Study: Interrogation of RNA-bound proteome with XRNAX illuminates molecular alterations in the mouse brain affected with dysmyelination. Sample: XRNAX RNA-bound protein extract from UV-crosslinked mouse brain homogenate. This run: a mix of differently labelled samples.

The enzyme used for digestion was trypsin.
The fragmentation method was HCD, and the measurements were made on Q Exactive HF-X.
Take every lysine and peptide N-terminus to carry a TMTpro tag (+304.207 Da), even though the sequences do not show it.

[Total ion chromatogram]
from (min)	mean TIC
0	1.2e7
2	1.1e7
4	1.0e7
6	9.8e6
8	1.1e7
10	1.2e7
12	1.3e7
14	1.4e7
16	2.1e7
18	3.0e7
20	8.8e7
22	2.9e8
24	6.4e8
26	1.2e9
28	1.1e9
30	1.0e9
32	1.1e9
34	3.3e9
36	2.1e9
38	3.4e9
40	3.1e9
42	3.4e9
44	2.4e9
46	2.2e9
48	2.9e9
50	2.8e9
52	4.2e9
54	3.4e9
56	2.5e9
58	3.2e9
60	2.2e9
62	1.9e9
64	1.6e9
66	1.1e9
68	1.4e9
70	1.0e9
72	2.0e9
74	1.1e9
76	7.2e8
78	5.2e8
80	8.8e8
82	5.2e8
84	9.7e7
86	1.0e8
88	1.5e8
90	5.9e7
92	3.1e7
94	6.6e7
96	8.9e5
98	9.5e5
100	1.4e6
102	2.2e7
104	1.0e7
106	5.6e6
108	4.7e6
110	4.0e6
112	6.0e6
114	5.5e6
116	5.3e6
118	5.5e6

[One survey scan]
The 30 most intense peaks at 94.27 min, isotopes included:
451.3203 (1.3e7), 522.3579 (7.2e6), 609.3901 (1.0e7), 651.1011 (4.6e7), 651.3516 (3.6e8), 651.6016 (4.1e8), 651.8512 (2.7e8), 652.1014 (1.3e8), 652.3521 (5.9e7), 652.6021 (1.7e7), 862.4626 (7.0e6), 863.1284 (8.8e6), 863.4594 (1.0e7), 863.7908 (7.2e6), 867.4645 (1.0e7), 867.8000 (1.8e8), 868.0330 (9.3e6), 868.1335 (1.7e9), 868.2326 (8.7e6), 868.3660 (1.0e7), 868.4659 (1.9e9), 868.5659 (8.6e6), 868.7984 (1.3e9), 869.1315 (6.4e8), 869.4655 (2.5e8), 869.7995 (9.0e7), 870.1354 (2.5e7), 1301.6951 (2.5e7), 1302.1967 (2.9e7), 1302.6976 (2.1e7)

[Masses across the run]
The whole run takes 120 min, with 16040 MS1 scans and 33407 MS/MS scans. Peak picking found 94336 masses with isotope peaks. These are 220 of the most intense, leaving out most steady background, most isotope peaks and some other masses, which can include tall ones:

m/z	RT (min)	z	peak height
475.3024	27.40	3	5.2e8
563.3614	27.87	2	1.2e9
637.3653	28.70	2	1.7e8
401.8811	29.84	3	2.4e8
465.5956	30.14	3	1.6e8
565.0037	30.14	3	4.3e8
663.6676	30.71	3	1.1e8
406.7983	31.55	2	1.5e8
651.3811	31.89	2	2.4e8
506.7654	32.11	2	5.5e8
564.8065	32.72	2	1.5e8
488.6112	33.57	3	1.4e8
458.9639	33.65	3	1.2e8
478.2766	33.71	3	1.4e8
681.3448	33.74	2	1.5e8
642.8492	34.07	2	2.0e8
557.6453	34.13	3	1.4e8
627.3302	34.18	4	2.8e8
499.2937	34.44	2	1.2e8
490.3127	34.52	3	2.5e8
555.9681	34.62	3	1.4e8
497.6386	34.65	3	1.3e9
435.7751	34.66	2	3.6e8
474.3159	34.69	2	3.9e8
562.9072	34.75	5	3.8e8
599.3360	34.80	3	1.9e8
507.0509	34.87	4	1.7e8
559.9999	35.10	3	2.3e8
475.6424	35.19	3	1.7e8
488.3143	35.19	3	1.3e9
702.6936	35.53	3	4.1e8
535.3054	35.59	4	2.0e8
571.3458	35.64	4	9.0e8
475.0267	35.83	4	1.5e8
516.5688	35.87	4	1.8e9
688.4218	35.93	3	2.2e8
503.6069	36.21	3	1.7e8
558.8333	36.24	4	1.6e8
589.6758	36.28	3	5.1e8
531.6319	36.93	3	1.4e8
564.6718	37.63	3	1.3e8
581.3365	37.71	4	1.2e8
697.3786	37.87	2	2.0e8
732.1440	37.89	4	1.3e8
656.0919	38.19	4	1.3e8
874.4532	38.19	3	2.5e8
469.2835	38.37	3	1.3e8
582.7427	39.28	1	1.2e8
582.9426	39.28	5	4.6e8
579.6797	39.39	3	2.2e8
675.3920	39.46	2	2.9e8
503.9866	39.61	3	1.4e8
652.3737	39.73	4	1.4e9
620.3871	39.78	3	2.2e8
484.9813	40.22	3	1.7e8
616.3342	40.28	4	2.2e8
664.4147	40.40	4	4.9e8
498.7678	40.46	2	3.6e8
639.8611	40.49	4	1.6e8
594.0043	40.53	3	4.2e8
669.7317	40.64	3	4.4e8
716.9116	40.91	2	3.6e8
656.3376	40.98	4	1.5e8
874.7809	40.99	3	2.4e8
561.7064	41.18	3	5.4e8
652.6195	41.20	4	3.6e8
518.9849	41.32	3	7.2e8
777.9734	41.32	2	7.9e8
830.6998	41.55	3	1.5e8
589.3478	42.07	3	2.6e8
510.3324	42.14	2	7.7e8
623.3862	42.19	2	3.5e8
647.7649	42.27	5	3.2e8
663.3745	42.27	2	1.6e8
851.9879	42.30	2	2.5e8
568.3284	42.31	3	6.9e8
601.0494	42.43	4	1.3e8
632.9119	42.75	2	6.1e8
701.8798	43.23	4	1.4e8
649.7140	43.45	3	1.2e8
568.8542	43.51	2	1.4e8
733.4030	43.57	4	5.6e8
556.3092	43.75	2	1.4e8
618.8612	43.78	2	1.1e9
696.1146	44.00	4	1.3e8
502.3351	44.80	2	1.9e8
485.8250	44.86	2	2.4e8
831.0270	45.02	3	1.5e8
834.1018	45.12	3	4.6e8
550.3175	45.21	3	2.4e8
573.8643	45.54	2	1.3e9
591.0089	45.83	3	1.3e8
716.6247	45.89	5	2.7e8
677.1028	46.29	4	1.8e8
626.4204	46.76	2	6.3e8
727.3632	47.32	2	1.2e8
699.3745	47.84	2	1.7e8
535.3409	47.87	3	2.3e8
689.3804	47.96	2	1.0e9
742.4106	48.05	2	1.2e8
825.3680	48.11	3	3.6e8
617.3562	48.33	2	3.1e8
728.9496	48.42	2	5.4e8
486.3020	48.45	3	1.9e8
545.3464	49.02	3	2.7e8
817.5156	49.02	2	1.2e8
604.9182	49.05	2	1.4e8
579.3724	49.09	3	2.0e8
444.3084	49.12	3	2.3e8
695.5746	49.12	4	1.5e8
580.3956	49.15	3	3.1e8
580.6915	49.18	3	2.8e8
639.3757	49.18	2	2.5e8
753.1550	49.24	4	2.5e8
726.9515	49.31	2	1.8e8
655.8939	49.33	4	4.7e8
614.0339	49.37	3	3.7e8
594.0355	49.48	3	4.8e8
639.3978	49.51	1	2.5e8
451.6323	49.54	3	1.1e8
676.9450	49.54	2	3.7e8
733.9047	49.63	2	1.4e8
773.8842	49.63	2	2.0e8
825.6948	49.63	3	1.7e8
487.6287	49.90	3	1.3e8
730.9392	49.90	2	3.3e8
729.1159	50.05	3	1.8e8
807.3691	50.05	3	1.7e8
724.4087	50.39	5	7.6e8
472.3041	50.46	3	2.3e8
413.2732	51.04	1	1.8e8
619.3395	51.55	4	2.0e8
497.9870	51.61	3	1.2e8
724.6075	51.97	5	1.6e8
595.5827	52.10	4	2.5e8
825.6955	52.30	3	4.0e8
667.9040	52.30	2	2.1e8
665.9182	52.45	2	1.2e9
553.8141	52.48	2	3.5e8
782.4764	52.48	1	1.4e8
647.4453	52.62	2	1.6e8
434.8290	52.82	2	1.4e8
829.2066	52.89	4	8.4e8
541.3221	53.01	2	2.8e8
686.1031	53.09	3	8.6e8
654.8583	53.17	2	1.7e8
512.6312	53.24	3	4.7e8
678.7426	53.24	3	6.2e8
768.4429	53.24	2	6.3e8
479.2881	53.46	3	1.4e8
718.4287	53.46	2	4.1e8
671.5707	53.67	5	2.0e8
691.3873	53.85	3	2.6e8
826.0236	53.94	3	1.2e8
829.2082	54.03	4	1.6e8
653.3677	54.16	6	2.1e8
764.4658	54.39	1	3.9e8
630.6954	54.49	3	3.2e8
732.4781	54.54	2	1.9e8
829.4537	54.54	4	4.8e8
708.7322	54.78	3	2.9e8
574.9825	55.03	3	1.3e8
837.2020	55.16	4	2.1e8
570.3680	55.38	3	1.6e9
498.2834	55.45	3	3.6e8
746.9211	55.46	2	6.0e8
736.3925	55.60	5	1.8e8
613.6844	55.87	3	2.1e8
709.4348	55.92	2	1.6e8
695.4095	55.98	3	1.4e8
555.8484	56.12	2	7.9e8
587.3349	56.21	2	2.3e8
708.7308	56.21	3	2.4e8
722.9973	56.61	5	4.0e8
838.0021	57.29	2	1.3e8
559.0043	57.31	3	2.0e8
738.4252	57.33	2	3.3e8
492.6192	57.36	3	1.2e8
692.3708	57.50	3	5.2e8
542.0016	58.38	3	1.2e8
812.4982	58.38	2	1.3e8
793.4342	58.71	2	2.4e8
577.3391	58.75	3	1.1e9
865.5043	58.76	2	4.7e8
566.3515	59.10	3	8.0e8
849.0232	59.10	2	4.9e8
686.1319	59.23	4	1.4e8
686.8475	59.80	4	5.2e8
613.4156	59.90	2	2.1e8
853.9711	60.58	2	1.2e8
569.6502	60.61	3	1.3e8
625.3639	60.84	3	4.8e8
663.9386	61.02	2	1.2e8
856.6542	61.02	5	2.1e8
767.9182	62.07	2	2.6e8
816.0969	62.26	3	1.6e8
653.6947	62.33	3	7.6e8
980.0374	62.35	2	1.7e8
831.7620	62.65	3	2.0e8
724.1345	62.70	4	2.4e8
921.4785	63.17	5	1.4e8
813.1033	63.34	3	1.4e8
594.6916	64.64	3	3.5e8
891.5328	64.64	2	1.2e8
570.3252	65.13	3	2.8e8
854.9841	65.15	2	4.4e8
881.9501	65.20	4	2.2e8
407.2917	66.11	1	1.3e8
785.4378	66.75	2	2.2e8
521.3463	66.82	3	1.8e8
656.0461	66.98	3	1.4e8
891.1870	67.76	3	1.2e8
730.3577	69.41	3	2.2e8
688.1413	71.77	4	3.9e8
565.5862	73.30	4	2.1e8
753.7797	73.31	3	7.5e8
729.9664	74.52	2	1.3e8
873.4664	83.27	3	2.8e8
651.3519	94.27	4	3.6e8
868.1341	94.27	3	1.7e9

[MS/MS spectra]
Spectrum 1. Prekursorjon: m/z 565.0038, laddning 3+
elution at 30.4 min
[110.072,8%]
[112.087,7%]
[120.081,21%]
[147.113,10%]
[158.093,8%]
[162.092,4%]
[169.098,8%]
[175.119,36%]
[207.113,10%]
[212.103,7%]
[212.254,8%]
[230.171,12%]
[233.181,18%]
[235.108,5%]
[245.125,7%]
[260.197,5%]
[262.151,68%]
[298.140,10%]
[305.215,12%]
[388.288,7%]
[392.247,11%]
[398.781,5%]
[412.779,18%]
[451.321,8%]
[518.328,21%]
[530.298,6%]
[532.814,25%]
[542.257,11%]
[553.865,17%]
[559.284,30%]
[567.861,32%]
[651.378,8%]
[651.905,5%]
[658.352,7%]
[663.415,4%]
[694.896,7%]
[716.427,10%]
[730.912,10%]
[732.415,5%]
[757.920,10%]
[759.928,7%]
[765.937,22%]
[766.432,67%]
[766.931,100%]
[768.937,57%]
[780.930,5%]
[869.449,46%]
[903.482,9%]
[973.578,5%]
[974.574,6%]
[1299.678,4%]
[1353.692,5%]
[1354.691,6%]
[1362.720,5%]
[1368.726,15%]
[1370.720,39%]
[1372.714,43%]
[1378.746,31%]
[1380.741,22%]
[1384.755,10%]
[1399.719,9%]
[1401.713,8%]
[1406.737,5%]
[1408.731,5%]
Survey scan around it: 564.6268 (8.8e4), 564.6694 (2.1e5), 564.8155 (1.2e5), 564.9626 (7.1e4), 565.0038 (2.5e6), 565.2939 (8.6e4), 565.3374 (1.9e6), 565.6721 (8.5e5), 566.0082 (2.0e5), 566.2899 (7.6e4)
Fragment matches: 112.09 immonium R-NH3, 158.09 y1-NH3, 175.12 y1, 245.13 y2-NH3, 262.15 y2, 298.14 internal PAE, 305.22 cleaved tag, 392.25 b1, 412.78 b2(2+), 518.33 b4(2+), 542.26 y5-NH3, 559.28 y5, 567.86 b5(2+), 651.38 y9(2+), 651.91 b7(2+), 658.35 y6, 716.43 b8(2+), 869.45 y8
First choice: SKPNVPAESR 0.99
Source protein: Serine/arginine-rich splicing factor 4 (Srsf4, Q8VE97)

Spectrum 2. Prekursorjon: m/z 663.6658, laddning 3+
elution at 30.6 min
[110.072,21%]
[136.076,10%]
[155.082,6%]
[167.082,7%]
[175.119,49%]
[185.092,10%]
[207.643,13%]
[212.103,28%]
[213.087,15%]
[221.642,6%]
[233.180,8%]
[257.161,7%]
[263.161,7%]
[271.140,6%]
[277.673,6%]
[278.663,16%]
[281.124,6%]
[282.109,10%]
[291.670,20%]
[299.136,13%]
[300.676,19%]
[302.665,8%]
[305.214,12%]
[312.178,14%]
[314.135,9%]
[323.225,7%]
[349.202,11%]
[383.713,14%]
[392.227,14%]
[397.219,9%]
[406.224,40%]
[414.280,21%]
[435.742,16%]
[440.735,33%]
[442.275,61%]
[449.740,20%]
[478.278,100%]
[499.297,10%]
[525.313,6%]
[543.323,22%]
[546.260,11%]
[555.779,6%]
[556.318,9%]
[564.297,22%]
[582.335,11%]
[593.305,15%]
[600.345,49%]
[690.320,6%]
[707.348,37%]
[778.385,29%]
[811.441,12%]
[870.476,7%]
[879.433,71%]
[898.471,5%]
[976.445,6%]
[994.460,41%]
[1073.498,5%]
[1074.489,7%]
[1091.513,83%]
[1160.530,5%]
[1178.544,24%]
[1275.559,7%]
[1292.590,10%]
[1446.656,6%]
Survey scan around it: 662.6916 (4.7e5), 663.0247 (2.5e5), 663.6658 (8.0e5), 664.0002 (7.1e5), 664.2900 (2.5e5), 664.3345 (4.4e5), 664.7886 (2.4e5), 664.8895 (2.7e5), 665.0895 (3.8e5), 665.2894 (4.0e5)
Fragment matches: 110.07 immonium H, 155.08 internal GP, 167.08 internal SP-H2O, 175.12 y1, 185.09 internal SP, 212.10 internal PN, 213.09 internal PD, 221.64 b1(2+), 257.16 y2-NH3, 263.16 b2-H2O(2+), 281.12 internal PNS-H2O, 291.67 b3-H2O(2+), 299.14 internal PNS, 300.68 b3(2+), 305.21 cleaved tag, 314.14 internal PDT, 349.20 b4(2+), 397.22 b5-H2O(2+), 406.22 b5(2+), 414.28 a1, 440.74 b6-H2O(2+), 442.28 b1, 449.74 b6(2+), 478.28 y4, 525.31 b2-H2O, 543.32 b2, 546.26 y10(2+), 555.78 b8(2+), 582.34 b3-H2O, 593.31 y5, 600.35 b3, 690.32 y6-NH3, 707.35 y6, 778.39 y7, 811.44 b5, 870.48 a6, 879.43 y8, 898.47 b6, 976.45 y9-H2O, 994.46 y9, 1073.50 y10-H2O, 1074.49 y10-NH3, 1091.51 y10, 1160.53 y11-H2O, 1178.54 y11, 1275.56 y12-NH3, 1292.59 y12, 1446.66 y14
First choice: HTGPNSPDTANDGFVR 0.99
Source protein: Heterogeneous nuclear ribonucleoprotein H (Hnrnph1, O35737) (or a close relative)

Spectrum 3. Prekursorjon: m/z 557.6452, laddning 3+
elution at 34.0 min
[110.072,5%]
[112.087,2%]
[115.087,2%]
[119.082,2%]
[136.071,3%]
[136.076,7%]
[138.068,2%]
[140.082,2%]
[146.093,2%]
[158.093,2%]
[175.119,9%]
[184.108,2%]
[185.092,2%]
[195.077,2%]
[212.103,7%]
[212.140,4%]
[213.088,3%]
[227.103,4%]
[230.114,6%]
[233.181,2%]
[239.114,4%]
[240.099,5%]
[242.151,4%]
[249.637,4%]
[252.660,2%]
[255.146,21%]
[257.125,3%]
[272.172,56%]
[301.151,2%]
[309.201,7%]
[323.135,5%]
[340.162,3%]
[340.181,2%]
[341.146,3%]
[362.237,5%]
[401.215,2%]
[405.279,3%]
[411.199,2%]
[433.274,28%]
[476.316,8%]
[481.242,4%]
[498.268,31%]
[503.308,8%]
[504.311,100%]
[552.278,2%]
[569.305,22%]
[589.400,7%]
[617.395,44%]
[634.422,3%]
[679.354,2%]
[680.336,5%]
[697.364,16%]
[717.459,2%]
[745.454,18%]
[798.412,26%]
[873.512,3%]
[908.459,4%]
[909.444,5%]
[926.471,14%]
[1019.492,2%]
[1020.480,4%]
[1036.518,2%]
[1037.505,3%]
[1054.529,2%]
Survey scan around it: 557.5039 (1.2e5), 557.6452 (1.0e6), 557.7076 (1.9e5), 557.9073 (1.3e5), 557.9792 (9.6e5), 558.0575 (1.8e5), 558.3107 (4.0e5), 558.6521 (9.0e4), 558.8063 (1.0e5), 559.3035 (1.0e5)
Fragment matches: 112.09 immonium R-NH3, 158.09 y1-NH3, 175.12 y1, 212.10 internal QT-H2O, 227.10 internal PE, 230.11 internal QT, 242.15 internal LQ, 249.64 y4(2+), 255.15 y2-NH3, 257.13 internal QQ, 272.17 y2, 301.15 internal TQA, 340.18 y6-H2O(2+), 362.24 b1, 401.22 y3, 405.28 a2, 433.27 b2, 476.32 a3, 481.24 y4-NH3, 498.27 y4, 504.31 b3, 552.28 y5-NH3, 569.31 y5, 589.40 a4, 617.40 b4, 679.35 y6-H2O, 680.34 y6-NH3, 697.36 y6, 717.46 a5, 745.45 b5, 798.41 y7, 873.51 b6, 908.46 y8-H2O, 909.44 y8-NH3, 926.47 y8, 1036.52 y9-H2O, 1037.51 y9-NH3, 1054.53 y9
First choice: GAALQQTQAPEPR 0.99
Source protein: Microtubule-associated protein 1A (Map1a, Q9QYR6)

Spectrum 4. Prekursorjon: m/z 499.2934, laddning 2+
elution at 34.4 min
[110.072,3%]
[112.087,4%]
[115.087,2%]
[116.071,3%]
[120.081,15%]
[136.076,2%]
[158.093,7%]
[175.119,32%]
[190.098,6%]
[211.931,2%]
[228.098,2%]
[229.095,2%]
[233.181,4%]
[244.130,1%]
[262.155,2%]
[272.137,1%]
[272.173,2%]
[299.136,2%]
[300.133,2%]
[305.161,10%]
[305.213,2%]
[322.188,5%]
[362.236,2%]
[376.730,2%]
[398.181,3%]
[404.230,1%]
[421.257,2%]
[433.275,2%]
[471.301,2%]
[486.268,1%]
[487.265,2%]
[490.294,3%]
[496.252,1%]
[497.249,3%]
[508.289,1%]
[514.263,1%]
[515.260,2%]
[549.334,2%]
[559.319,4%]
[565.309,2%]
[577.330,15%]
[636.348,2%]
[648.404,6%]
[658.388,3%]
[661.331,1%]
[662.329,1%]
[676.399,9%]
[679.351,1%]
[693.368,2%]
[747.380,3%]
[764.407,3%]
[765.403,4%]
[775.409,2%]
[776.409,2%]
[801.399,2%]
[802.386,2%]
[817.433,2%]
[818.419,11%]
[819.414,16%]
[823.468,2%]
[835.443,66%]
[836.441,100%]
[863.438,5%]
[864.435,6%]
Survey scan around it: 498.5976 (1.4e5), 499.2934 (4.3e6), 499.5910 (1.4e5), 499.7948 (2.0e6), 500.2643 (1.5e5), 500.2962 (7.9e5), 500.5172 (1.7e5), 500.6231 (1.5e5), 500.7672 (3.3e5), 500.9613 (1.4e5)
Fragment matches: 112.09 immonium R-NH3, 120.08 immonium F, 158.09 y1-NH3, 175.12 y1, 244.13 internal GSV, 305.16 y2-NH3, 305.21 cleaved tag, 322.19 y2, 362.24 b1, 404.23 y3-NH3, 421.26 y3, 433.28 b2, 490.29 b3, 508.29 y4, 549.33 a4, 559.32 b4-H2O, 565.31 y5, 577.33 b4, 636.35 y6, 648.40 a5, 658.39 b5-H2O, 676.40 b5, 823.47 b6
First choice: GAGSVFR 0.99
Source protein: Large ribosomal subunit protein uL2 (Rpl8, P62918)

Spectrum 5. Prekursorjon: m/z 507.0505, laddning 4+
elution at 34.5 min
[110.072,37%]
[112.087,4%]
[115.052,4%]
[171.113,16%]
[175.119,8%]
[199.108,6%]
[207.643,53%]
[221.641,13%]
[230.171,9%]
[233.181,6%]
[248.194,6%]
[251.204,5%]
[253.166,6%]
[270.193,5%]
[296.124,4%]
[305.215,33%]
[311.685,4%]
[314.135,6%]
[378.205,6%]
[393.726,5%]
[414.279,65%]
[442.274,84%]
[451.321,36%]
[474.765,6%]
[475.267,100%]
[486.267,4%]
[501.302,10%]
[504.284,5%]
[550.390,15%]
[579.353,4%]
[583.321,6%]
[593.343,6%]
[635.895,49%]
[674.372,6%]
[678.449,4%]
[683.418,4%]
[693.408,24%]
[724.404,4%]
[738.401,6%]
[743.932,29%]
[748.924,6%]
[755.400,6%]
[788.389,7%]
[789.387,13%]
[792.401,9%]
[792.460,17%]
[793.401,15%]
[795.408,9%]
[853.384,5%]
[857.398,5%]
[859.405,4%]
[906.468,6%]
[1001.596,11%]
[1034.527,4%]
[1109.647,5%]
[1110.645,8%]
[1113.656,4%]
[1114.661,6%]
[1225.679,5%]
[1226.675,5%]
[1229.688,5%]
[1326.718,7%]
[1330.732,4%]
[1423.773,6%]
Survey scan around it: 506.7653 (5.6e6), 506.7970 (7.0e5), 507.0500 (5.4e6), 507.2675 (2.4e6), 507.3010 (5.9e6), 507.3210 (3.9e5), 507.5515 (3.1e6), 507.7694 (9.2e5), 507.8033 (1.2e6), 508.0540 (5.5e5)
Fragment matches: 110.07 immonium H, 112.09 immonium R-NH3, 171.11 internal PT-CO, 199.11 internal PT, 221.64 b1(2+), 270.19 internal IR, 296.12 internal PTD-H2O, 305.22 cleaved tag, 311.69 b3-H2O(2+), 314.14 internal PTD, 378.21 b4(2+), 414.28 a1, 442.27 b1, 451.32 y1, 486.27 internal TDIR, 501.30 y6(2+), 504.28 b6-NH3(2+), 550.39 y2, 579.35 y7(2+), 583.32 internal PTDIR, 635.90 y8(2+), 674.37 b9(2+), 678.45 y3, 693.41 y9(2+), 738.40 b10(2+), 743.93 y10(2+), 755.40 b4, 792.46 y11(2+), 1001.60 y6
First choice: HPTDIRPPEQVK 0.99
Source protein: Neurofilament heavy polypeptide (Nefh, P19246)

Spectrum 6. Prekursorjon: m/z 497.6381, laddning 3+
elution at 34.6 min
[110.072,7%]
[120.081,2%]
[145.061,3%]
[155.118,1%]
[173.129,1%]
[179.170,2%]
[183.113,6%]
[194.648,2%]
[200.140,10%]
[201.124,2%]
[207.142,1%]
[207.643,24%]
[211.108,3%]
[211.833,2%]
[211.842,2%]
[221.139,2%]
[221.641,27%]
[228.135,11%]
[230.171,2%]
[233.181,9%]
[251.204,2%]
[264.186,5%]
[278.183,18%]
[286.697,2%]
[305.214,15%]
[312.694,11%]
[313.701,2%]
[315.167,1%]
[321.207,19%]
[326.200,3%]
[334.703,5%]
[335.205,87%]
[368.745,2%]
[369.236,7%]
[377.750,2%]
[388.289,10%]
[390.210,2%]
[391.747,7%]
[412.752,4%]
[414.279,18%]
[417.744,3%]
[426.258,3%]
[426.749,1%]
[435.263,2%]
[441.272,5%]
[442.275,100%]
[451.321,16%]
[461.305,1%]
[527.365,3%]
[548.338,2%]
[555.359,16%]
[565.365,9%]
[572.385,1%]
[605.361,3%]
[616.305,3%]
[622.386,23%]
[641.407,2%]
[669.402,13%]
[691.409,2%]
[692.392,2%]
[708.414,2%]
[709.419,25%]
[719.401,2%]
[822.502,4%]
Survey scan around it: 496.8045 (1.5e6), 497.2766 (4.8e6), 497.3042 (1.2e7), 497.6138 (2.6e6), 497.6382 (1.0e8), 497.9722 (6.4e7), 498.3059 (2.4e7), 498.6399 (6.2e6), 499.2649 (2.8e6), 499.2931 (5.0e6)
Fragment matches: 110.07 immonium H, 145.06 internal SG, 173.13 internal LS-CO, 183.11 internal LS-H2O, 200.14 internal LN-CO, 201.12 internal LS, 221.64 b1(2+), 228.14 internal LN, 278.18 b2(2+), 305.21 cleaved tag, 315.17 internal NLS, 326.20 b3-H2O(2+), 335.21 b3(2+), 391.75 b4(2+), 414.28 a1, 426.26 b5-H2O(2+), 426.75 b5-NH3(2+), 435.26 b5(2+), 442.28 b1, 451.32 y1, 527.37 a2, 548.34 y2-NH3, 555.36 b2, 565.37 y2, 605.36 y3-NH3, 622.39 y3, 641.41 a3, 669.40 b3, 691.41 y4-H2O, 692.39 y4-NH3, 709.42 y4, 822.50 y5
First choice: HLNLSGNK 0.99
Source protein: Acidic leucine-rich nuclear phosphoprotein 32 family member A (Anp32a, O35381) (or a close relative)

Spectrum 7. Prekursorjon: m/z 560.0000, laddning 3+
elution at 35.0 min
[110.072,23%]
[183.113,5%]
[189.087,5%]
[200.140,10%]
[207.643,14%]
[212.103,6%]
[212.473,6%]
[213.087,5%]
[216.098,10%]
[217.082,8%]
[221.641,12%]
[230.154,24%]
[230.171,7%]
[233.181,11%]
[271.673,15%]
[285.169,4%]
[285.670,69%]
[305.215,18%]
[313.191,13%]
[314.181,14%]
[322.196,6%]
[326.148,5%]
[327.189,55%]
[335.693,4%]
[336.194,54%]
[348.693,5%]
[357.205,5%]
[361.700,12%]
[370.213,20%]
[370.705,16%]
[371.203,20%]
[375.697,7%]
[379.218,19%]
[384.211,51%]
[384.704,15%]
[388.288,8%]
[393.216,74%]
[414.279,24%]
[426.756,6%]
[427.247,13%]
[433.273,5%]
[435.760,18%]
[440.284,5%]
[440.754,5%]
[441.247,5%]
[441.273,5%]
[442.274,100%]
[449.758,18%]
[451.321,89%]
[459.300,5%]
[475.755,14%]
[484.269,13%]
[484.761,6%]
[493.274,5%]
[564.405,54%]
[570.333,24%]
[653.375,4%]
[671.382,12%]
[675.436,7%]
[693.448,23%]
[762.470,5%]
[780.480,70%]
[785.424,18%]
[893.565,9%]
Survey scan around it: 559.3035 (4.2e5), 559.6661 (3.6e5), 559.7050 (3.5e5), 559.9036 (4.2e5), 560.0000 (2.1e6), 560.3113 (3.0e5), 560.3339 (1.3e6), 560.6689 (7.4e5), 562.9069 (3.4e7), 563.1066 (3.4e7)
Fragment matches: 110.07 immonium H, 189.09 internal SE-CO, 216.10 internal TN, 217.08 internal SE, 221.64 b1(2+), 285.67 b2(2+), 305.22 cleaved tag, 327.19 b3-H2O(2+), 336.19 b3(2+), 384.21 b4-H2O(2+), 384.70 b4-NH3(2+), 393.22 b4(2+), 414.28 a1, 440.75 b5-H2O(2+), 441.25 b5-NH3(2+), 442.27 b1, 449.76 b5(2+), 451.32 y1, 484.27 b6-H2O(2+), 484.76 b6-NH3(2+), 493.27 b6(2+), 564.41 y2, 570.33 b2, 653.38 b3-H2O, 671.38 b3, 675.44 y3-H2O, 693.45 y3, 762.47 y4-H2O, 780.48 y4, 785.42 b4, 893.57 y5
First choice: HQTNISELK 0.99
Source protein: Band 4.1-like protein 3 (Epb41l3, Q9WV92)

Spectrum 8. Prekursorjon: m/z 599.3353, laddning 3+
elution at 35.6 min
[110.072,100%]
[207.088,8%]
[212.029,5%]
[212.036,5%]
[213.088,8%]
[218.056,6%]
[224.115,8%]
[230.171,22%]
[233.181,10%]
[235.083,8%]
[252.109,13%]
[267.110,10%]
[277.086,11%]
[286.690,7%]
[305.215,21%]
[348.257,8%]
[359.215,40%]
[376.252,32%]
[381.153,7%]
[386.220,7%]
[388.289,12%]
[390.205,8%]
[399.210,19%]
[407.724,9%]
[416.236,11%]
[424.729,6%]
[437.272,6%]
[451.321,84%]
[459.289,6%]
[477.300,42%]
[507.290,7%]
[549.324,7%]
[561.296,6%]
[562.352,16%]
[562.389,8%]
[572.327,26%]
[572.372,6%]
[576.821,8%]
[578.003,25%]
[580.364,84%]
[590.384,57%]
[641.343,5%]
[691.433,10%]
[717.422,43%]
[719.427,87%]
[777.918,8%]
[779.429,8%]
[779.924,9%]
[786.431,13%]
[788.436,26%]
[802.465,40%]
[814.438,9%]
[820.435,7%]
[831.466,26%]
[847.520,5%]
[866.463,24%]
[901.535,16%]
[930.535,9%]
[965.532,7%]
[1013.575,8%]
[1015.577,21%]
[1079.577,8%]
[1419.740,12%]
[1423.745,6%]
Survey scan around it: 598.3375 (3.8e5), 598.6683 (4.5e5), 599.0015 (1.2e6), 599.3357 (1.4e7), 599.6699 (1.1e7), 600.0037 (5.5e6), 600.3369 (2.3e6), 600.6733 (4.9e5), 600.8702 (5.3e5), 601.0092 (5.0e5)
Fragment matches: 110.07 immonium H, 224.12 internal NH-CO, 252.11 internal NH, 267.11 internal HE, 277.09 internal EM[Oxidation], 305.22 cleaved tag, 348.26 a1, 359.22 y3(2+), 376.25 b1, 381.15 internal NHE, 407.72 y4-NH3(2+), 416.24 y4(2+), 451.32 y1, 459.29 b2-H2O, 477.30 b2, 562.35 y2-H2O, 562.39 a3, 572.37 b3-H2O, 578.00 p-CH4SO(3+), 580.36 y2, 590.38 b3, 691.43 a4, 717.42 y3, 719.43 b4, 802.47 b5-CH4SO, 814.44 y4-NH3, 831.47 y4, 866.46 b5, 901.54 b6-CH4SO, 930.54 y5, 965.53 b6, 1013.58 y6-CH4SO, 1015.58 b7-CH4SO, 1079.58 b7
First choice: ATLEM[Oxidation]VNHEK 0.99
Source protein: Neurofilament medium polypeptide (Nefm, P08553)

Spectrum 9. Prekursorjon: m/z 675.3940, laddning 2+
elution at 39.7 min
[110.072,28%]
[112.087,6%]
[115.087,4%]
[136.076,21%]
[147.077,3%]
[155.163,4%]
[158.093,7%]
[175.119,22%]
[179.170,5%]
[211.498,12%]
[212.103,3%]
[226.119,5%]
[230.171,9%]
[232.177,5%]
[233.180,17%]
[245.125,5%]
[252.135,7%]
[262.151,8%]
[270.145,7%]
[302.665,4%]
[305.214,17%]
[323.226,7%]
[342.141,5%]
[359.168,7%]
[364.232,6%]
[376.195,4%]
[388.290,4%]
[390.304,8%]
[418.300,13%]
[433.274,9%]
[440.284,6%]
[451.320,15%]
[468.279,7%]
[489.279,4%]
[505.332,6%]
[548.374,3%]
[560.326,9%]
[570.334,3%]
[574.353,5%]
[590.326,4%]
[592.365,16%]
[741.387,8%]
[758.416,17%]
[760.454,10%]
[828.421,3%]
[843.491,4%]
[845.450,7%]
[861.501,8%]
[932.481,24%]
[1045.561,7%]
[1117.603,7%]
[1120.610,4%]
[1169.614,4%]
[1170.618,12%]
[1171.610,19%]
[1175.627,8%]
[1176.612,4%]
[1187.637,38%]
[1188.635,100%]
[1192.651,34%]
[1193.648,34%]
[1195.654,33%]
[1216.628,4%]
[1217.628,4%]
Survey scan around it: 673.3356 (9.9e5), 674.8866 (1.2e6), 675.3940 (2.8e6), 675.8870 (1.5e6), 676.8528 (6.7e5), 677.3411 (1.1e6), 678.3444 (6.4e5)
Fragment matches: 112.09 immonium R-NH3, 158.09 y1-NH3, 175.12 y1, 245.13 y2-NH3, 252.14 internal PAT-H2O, 262.15 y2, 270.15 internal PAT, 305.21 cleaved tag, 359.17 y3-NH3, 376.20 y3, 390.30 a1, 418.30 b1, 489.28 y4, 505.33 b2, 574.35 b3-H2O, 590.33 y5, 592.37 b3, 741.39 y7-NH3, 758.42 y7, 760.45 b5, 828.42 y8-NH3, 843.49 b6-H2O, 845.45 y8, 861.50 b6, 932.48 y9
First choice: LSSPATLNSR 0.99
Source protein: Trypsin (P00761, Sus scrofa), a common contaminant

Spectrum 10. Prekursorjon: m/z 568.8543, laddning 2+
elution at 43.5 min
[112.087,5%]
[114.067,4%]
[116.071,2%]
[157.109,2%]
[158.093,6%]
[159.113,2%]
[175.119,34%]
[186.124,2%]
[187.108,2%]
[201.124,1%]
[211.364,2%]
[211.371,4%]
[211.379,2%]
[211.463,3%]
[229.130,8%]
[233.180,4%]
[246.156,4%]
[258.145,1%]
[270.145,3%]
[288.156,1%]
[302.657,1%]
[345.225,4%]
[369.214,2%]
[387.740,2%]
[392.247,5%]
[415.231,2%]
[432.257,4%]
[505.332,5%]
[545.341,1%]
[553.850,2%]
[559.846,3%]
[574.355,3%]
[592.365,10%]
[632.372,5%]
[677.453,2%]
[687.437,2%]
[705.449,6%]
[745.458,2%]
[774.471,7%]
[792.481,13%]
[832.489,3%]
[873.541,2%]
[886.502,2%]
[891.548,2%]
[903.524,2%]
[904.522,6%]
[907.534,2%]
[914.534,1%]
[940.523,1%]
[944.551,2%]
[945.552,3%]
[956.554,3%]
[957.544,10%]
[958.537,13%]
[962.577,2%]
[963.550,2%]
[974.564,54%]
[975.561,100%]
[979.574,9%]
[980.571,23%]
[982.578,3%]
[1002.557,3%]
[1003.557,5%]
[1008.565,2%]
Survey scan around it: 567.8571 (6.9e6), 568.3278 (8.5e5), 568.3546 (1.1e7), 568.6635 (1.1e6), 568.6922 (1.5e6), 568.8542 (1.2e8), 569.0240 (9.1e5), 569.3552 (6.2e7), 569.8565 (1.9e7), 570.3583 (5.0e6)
Fragment matches: 112.09 immonium R-NH3, 157.11 y1-H2O, 158.09 y1-NH3, 175.12 y1, 229.13 y2-NH3, 246.16 y2, 258.15 internal SVA, 270.15 internal SIS-H2O, 288.16 internal SIS, 345.23 y3, 392.25 b1, 415.23 y4-NH3, 432.26 y4, 505.33 b2, 545.34 y5, 559.85 p-H2O(2+), 574.36 b3-H2O, 592.37 b3, 632.37 y6, 677.45 a4, 687.44 b4-H2O, 705.45 b4, 745.46 y7, 774.47 b5-H2O, 792.48 b5, 873.54 b6-H2O, 891.55 b6, 962.58 b7
First choice: SISISVAR 0.99
Source protein: Keratin, type II cytoskeletal 1 (KRT1, P04264, Homo sapiens) (or a close relative), a common contaminant

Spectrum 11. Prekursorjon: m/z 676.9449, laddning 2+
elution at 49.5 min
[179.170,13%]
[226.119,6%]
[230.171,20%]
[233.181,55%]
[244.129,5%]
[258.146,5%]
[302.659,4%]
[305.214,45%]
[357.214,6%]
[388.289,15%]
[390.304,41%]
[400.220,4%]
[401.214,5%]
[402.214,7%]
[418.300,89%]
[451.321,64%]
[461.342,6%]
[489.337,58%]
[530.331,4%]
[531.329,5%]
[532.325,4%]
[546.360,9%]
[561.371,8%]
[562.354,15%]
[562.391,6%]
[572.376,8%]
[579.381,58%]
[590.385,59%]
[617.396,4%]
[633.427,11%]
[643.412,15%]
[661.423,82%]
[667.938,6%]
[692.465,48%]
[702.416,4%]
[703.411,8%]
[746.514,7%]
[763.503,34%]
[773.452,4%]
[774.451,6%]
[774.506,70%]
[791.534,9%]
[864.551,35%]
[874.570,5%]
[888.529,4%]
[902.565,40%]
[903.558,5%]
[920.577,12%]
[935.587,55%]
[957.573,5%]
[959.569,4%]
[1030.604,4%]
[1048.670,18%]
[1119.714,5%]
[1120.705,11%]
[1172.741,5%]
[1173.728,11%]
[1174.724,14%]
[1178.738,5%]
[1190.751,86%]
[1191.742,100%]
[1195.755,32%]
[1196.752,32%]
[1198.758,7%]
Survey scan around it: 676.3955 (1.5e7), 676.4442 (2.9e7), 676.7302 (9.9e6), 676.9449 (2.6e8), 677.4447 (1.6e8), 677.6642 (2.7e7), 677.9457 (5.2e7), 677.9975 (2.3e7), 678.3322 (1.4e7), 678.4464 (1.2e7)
Fragment matches: 226.12 internal ATA-H2O, 244.13 internal ATA, 305.21 cleaved tag, 357.21 internal ATAL, 390.30 a1, 418.30 b1, 451.32 y1, 461.34 a2, 489.34 b2, 561.37 y2-H2O, 562.35 y2-NH3, 562.39 a3, 572.38 b3-H2O, 579.38 y2, 590.39 b3, 633.43 a4, 643.41 b4-H2O, 661.42 b4, 667.94 p-H2O(2+), 692.47 y3, 746.51 a5, 763.50 y4, 774.51 b5, 864.55 y5, 874.57 a6, 902.57 b6, 935.59 y6
First choice: LATALQK 0.99
Source protein: Tropomyosin alpha-1 chain (Tpm1, P58771) (or a close relative)

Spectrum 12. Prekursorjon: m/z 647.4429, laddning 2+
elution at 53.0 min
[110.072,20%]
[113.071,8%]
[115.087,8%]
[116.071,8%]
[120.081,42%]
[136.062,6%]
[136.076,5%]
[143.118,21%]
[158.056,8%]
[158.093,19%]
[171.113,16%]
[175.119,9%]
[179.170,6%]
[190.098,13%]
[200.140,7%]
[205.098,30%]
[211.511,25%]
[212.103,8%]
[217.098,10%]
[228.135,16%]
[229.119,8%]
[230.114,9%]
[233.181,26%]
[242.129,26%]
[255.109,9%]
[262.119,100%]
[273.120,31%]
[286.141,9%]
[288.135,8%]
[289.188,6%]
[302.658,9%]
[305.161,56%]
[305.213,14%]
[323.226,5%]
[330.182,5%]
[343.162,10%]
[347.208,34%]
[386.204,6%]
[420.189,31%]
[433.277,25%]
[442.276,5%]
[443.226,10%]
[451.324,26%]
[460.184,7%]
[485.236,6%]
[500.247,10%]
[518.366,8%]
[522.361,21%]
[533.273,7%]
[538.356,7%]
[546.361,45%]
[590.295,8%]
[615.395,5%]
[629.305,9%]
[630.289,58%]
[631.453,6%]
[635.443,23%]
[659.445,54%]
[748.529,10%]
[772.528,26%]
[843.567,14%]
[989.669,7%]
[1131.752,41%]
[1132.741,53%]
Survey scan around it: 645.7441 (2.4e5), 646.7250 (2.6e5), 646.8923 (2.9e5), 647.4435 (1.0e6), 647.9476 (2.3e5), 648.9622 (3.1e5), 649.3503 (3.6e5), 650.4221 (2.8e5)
Fragment matches: 305.21 cleaved tag, 433.28 b2, 451.32 y1, 518.37 a3, 522.36 y2, 546.36 b3, 631.45 a4, 635.44 y3, 659.45 b4, 748.53 y4, 772.53 b5, 843.57 b6
First choice: GAIILAK 0.95
Source protein: Small ribosomal subunit protein uS5 (Rps2, P25444)

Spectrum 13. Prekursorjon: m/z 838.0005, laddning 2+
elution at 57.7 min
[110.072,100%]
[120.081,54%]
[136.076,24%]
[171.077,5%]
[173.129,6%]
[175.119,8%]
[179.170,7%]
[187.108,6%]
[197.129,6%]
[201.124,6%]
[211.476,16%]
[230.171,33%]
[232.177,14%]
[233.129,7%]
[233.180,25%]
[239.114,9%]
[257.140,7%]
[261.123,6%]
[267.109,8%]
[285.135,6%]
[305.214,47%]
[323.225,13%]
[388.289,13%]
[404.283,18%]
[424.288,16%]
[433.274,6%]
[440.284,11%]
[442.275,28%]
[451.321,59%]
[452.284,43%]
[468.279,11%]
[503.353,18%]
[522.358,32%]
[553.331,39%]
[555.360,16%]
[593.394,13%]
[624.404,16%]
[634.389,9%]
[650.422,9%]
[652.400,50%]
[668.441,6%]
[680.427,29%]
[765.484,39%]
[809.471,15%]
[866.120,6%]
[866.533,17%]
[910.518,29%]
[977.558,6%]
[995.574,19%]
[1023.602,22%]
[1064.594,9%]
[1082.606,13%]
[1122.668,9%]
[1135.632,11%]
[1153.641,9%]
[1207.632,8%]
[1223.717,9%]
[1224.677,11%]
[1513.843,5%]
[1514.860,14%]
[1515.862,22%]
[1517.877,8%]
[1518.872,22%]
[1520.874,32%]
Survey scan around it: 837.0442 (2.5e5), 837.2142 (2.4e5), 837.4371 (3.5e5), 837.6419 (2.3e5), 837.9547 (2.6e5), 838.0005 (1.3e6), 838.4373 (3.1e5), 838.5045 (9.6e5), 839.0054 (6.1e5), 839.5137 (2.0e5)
Fragment matches: 120.08 immonium F, 173.13 internal TV-CO, 201.12 internal TV, 305.21 cleaved tag, 424.29 a1, 451.32 y1, 452.28 b1, 522.36 y2, 553.33 b2, 593.39 y3, 624.40 a3, 634.39 b3-H2O, 652.40 b3, 680.43 y4, 765.48 b4, 809.47 y5, 866.53 b5, 910.52 y6, 977.56 b6-H2O, 995.57 b6, 1023.60 y7, 1064.59 b7-H2O, 1082.61 b7, 1122.67 y8, 1135.63 b8-H2O, 1153.64 b8, 1223.72 y9, 1224.68 b9
First choice: FTVLTESAAK 0.99
Source protein: Neurofilament light polypeptide (Nefl, P08551)

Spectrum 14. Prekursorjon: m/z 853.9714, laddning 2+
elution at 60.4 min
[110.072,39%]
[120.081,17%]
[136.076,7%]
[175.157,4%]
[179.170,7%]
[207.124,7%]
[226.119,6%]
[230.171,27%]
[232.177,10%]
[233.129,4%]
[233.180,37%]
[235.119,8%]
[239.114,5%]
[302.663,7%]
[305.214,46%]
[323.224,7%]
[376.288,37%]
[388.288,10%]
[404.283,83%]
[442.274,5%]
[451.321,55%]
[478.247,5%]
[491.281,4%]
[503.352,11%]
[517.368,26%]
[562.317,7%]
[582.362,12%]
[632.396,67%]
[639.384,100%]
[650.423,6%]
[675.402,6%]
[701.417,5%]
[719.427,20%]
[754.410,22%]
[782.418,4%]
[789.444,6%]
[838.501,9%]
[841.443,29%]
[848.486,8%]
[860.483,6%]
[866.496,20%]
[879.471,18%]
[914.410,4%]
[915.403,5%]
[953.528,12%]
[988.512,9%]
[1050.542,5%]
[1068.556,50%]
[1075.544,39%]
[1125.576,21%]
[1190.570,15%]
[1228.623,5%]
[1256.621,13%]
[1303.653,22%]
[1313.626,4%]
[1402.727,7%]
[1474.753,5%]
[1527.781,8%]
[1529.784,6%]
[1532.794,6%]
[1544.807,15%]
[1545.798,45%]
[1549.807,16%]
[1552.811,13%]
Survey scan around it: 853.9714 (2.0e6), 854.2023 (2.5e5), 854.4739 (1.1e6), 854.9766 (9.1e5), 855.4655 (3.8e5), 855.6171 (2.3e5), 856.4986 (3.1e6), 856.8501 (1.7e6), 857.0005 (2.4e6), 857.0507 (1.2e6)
Fragment matches: 120.08 immonium F, 305.21 cleaved tag, 376.29 a1, 404.28 b1, 451.32 y1, 517.37 b2, 582.36 y2, 632.40 b3, 639.38 y3, 701.42 b4-H2O, 719.43 b4, 754.41 y4, 838.50 a5, 841.44 y5, 848.49 b5-H2O, 866.50 b5, 953.53 b6, 988.51 y6, 1050.54 b7-H2O, 1068.56 b7, 1075.54 y7, 1125.58 b8, 1190.57 y8, 1228.62 a9, 1256.62 b9, 1303.65 y9
First choice: VLDSFSN[Deamidated]GMK 0.99
Source protein: Hemoglobin subunit beta (HBB, P02070, Bos taurus) (or a close relative), a common contaminant

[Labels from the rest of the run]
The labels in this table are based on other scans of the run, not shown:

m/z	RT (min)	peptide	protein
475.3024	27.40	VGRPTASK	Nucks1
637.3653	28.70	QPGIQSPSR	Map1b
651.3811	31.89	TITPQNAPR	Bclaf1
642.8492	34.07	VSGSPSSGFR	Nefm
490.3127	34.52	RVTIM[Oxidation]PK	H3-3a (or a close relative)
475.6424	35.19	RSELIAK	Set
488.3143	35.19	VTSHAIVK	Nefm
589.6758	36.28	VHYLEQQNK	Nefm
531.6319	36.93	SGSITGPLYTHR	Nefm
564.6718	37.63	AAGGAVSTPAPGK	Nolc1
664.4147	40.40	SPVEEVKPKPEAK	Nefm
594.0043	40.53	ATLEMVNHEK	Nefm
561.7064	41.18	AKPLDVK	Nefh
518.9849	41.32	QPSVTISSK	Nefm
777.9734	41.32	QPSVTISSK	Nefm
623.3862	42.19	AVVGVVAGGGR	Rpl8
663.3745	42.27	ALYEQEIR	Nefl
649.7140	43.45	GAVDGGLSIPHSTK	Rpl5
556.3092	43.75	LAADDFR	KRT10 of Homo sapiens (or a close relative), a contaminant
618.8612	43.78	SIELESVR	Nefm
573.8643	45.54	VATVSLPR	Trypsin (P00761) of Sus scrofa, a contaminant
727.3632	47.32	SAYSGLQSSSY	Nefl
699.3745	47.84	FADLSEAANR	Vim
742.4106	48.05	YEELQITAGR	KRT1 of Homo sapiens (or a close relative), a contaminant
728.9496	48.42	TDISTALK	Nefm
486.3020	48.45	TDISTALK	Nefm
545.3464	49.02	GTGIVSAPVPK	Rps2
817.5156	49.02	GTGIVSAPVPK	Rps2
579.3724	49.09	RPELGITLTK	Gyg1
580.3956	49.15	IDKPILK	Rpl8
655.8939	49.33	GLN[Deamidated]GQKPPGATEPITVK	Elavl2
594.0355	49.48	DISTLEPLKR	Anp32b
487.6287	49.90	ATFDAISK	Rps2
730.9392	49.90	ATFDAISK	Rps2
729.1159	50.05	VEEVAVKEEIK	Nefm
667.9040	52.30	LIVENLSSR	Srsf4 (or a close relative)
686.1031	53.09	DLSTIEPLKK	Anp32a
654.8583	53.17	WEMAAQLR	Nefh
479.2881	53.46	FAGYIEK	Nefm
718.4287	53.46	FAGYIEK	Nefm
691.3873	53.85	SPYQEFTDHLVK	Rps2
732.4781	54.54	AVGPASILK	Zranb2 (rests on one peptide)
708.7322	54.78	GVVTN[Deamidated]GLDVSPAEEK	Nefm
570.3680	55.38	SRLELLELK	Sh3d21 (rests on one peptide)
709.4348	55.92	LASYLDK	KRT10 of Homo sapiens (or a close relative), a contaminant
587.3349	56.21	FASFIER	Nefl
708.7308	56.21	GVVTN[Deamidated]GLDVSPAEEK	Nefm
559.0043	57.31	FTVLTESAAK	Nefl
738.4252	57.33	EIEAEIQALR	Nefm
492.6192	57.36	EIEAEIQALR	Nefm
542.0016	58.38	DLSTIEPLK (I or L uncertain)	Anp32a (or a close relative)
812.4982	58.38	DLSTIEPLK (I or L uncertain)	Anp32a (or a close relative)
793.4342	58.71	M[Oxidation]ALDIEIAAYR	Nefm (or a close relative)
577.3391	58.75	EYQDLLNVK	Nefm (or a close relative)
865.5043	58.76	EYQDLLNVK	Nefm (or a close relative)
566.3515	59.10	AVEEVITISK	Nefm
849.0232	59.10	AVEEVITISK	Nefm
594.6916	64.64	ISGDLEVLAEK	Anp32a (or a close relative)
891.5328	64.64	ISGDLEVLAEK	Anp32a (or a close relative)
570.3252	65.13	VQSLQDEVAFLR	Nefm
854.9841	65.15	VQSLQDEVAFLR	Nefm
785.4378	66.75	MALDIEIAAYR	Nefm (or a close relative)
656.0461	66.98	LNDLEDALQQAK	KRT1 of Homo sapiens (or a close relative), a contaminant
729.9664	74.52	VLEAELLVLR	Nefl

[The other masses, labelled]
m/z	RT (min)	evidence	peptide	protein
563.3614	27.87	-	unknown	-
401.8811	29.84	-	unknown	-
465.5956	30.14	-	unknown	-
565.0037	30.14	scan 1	SKPNVPAESR	Srsf4
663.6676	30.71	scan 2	HTGPNSPDTANDGFVR	Hnrnph1 (or a close relative)
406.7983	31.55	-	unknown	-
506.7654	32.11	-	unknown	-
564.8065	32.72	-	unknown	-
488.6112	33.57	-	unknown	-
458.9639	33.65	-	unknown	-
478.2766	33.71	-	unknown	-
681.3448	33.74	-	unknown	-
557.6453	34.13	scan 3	GAALQQTQAPEPR	Map1a
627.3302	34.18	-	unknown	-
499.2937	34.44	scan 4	GAGSVFR	Rpl8
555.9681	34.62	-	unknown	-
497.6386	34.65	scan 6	HLNLSGNK	Anp32a (or a close relative)
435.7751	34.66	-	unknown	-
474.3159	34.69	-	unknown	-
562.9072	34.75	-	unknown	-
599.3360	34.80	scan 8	ATLEM[Oxidation]VNHEK	Nefm
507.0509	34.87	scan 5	HPTDIRPPEQVK	Nefh
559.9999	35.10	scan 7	HQTNISELK	Epb41l3
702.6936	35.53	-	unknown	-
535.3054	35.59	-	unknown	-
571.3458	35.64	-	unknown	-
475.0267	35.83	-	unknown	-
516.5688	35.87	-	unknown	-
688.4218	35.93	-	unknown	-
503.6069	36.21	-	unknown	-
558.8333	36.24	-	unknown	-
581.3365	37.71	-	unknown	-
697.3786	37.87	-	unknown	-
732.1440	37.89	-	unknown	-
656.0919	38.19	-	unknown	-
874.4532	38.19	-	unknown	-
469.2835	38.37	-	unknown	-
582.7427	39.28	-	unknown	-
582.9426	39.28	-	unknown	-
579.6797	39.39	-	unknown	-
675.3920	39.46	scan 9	LSSPATLNSR	Trypsin (P00761) of Sus scrofa, a contaminant
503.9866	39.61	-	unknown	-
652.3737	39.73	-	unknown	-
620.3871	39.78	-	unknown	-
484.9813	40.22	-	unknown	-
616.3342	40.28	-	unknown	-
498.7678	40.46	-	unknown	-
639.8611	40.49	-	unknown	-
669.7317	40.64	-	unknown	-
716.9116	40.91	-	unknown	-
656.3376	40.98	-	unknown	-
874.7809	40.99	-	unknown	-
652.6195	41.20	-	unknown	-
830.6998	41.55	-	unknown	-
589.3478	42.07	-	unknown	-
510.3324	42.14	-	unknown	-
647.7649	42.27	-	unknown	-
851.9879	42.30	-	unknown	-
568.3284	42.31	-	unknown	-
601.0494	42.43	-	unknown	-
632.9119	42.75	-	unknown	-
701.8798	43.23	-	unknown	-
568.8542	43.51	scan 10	SISISVAR	KRT1 of Homo sapiens (or a close relative), a contaminant
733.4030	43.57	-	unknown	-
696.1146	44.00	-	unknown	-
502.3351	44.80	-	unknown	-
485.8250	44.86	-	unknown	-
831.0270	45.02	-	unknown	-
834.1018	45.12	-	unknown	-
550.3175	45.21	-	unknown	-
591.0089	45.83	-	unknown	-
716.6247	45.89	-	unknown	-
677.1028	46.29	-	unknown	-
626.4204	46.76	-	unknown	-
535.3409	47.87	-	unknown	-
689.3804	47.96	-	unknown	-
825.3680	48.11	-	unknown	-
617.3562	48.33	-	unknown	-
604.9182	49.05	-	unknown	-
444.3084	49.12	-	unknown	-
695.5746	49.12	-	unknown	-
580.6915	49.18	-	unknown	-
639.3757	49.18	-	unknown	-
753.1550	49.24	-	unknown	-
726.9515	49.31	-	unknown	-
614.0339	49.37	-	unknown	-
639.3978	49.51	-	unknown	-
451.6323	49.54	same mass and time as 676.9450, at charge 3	LATALQK	Tpm1 (or a close relative)
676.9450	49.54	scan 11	LATALQK	Tpm1 (or a close relative)
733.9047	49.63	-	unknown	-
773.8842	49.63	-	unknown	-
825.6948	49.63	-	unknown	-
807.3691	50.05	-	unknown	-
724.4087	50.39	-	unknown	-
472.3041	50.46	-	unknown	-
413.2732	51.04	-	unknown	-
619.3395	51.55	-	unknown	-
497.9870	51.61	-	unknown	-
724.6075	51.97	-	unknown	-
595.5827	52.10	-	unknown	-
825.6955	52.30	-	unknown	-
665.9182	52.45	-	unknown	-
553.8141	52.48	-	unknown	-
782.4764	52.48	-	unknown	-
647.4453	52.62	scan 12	GAIILAK	Rps2
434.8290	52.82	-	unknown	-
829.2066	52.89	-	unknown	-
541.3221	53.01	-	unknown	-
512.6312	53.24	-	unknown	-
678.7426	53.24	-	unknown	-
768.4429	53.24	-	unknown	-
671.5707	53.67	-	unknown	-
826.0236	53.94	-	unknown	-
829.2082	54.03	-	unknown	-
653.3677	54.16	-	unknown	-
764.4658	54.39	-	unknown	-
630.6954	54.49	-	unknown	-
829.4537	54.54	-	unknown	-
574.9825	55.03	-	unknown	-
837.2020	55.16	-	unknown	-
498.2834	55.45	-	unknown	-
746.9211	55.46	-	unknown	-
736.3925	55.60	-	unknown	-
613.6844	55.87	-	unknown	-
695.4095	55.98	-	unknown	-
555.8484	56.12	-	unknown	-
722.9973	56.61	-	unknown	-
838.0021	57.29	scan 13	FTVLTESAAK	Nefl
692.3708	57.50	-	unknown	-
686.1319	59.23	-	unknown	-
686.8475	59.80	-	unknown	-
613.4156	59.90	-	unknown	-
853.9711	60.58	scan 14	VLDSFSN[Deamidated]GMK	HBB of Bos taurus (or a close relative), a contaminant
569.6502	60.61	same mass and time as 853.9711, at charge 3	VLDSFSN[Deamidated]GMK	HBB of Bos taurus (or a close relative), a contaminant
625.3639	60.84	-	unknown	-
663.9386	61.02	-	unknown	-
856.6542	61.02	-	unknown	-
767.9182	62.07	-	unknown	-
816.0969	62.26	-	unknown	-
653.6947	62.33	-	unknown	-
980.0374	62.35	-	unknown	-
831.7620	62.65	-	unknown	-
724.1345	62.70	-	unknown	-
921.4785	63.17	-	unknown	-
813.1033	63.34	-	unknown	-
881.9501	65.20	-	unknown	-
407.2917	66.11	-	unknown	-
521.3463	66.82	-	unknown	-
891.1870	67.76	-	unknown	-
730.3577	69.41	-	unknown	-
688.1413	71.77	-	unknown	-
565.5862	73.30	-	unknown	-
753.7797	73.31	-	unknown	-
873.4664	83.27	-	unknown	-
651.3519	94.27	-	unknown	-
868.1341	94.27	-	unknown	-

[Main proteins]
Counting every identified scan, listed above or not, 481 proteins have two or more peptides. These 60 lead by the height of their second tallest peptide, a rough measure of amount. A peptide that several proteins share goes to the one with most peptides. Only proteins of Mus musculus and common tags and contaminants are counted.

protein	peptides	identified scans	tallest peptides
Neurofilament medium polypeptide (Nefm, P08553)	49	184	1.3e9 1.1e9 1.1e9
Acidic leucine-rich nuclear phosphoprotein 32 family member A (Anp32a, O35381)	11	25	1.3e9 8.6e8 3.5e8
Large ribosomal subunit protein uL2 (Rpl8, P62918)	9	13	3.5e8 3.1e8 1.2e8
Trypsin (P00761, Sus scrofa), a common contaminant	7	14	1.3e9 2.9e8 3.5e7
Small ribosomal subunit protein uS5 (Rps2, P25444)	9	12	3.3e8 2.7e8 2.6e8
Serine/arginine-rich splicing factor 4 (Srsf4, Q8VE97)	7	8	4.3e8 2.1e8 1.8e7
Neurofilament light polypeptide (Nefl, P08551)	30	60	2.3e8 2.0e8 1.6e8
Tropomyosin alpha-1 chain (Tpm1, P58771)	17	31	3.7e8 2.0e8 5.8e7
Neurofilament heavy polypeptide (Nefh, P19246)	25	41	5.4e8 1.7e8 1.7e8
Keratin, type II cytoskeletal 1 (KRT1, P04264, Homo sapiens), a common contaminant	21	34	1.4e8 1.4e8 1.2e8
Keratin, type I cytoskeletal 10 (KRT10, P13645, Homo sapiens), a common contaminant	21	31	1.6e8 1.4e8 9.5e7
Large ribosomal subunit protein uL18 (Rpl5, P47962)	11	21	1.2e8 1.1e8 5.0e7
Heterogeneous nuclear ribonucleoproteins C1/C2 (Hnrnpc, Q9Z204)	11	20	1.1e8 1.1e8 4.5e7
Histone H2B type 1-C/E/G (H2bc4, Q6ZWY9) (or a close relative)	5	8	3.2e8 9.6e7 6.9e6
Band 4.1-like protein 3 (Epb41l3, Q9WV92)	24	39	2.3e8 9.2e7 3.9e7
Sodium/potassium-transporting ATPase subunit beta-1 (Atp1b1, P14094)	5	6	1.1e8 9.2e7 2.7e7
Vimentin (Vim, P20152)	23	33	1.7e8 9.1e7 7.9e7
Microtubule-associated protein 1B (Map1b, P14873)	36	80	1.7e8 8.6e7 5.8e7
Hemoglobin subunit beta (HBB, P02070, Bos taurus), a common contaminant	9	29	1.2e8 8.3e7 4.9e7
Nucleolar and coiled-body phosphoprotein 1 (Nolc1, E9Q5C9)	14	19	1.3e8 7.5e7 5.1e7
Tropomyosin 3, gamma (Tpm3, D3Z6I8)	10	14	1.2e8 7.5e7 7.4e7
Keratin, type II cytoskeletal 2 epidermal (KRT2, P35908, Homo sapiens), a common contaminant	23	31	1.1e8 7.1e7 4.4e7
Serine/arginine repetitive matrix protein 2 (Srrm2, Q8BTI8)	23	28	1.1e8 7.1e7 4.9e7
ELAV-like protein 1 (Elavl1, P70372)	9	15	7.1e7 7.1e7 4.3e7
Serine/arginine-rich splicing factor 2 (Srsf2, Q62093)	5	6	9.6e7 7.1e7 7.0e6
Microtubule-associated protein 1A (Map1a, Q9QYR6)	37	45	1.4e8 6.9e7 6.3e7
Protein SET (Set, Q9EQU5)	6	9	1.7e8 6.7e7 1.3e7
Heterogeneous nuclear ribonucleoproteins A2/B1 (Hnrnpa2b1, O88569)	9	21	1.1e8 6.6e7 4.1e7
Large ribosomal subunit protein eL22 (Rpl22, P67984)	2	3	7.4e7 6.1e7
Myelin proteolipid protein (Plp1, P60202)	4	6	6.4e7 6.0e7 5.2e7
Nucleolin (Ncl, P09405)	17	20	7.3e7 5.8e7 3.3e7
Serine/arginine-rich splicing factor 5 (Srsf5, O35326)	4	6	1.1e8 5.0e7 1.2e6
Neural cell adhesion molecule 1 (Ncam1, P13595)	16	24	6.2e7 4.3e7 2.2e7
Glycogenin-1 (Gyg1, Q9R062)	6	13	2.0e8 4.2e7 1.1e7
Keratin, type I cytoskeletal 9 (KRT9, P35527, Homo sapiens), a common contaminant	16	26	3.9e7 3.8e7 3.2e7
Ankyrin-2 (Ank2, Q8C8R3)	26	30	6.6e7 3.7e7 3.4e7
Calreticulin (Calr, P14211)	12	14	8.4e7 3.6e7 3.2e7
Polypyrimidine tract-binding protein 1 (Ptbp1, P17225)	6	8	3.6e7 3.4e7 2.8e7
Nuclear ubiquitous casein and cyclin-dependent kinase substrate 1 (Nucks1, Q80XU3)	2	5	5.2e8 3.4e7
Tropomyosin alpha-4 chain (Tpm4, Q6IRU2)	7	9	3.3e7 3.3e7 1.9e7
Large ribosomal subunit protein eL31 (Rpl31, P62900)	3	4	3.5e7 3.2e7 2.3e6
Far upstream element-binding protein 2 (Khsrp, Q3U0V1)	16	18	6.2e7 2.9e7 2.8e7
Heterogeneous nuclear ribonucleoprotein D0 (Hnrnpd, Q60668)	5	6	3.0e7 2.9e7 2.7e7
Large ribosomal subunit protein eL20 (Rpl18a, P62717)	3	5	3.8e7 2.9e7 6.6e5
Large ribosomal subunit protein uL30 (Rpl7, P14148)	13	16	2.8e7 2.7e7 1.9e7
SERPINE1 mRNA-binding protein 1 (Serbp1, Q9CY58)	12	16	3.5e7 2.6e7 1.6e7
EG331392 protein (Gm5124, B2RQA0)	6	6	2.9e7 2.6e7 1.0e7
Spectrin beta chain, non-erythrocytic 1 (Sptbn1, Q62261)	38	44	4.7e7 2.4e7 1.1e7
A-kinase anchor protein 12 (Akap12, Q9WTQ5)	22	30	2.5e7 2.4e7 2.2e7
Nestin (Nes, Q6P5H2)	16	21	2.8e7 2.3e7 1.3e7
ADP/ATP translocase 1 (Slc25a4, P48962)	10	11	5.1e7 2.3e7 2.2e7
Serine/arginine-rich splicing factor 7 (Srsf7, Q8BL97)	4	5	4.3e7 2.3e7 4.6e6
Eukaryotic translation initiation factor 3 subunit C (Eif3c, Q8R1B4)	8	8	2.7e7 2.2e7 5.3e6
Small ribosomal subunit protein uS17 (Rps11, P62281)	7	8	3.2e7 2.2e7 1.8e7
TAR DNA-binding protein 43 (Tardbp, Q921F2)	5	6	4.1e7 2.2e7 4.1e6
Far upstream element (FUSE) binding protein 3 (Fubp3, Q3TIX6)	14	19	2.7e7 2.1e7 1.9e7
Heterogeneous nuclear ribonucleoprotein A1 (Hnrnpa1, P49312)	9	12	4.0e7 2.1e7 2.0e7
Heterogeneous nuclear ribonucleoprotein H (Hnrnph1, O35737)	7	10	1.1e8 2.1e7 1.6e7
Reticulon-1 (Rtn1, Q8K0T0)	11	14	2.0e7 2.0e7 9.2e6
Syntaxin-1B (Stx1b, P61264)	9	11	3.1e7 2.0e7 1.3e7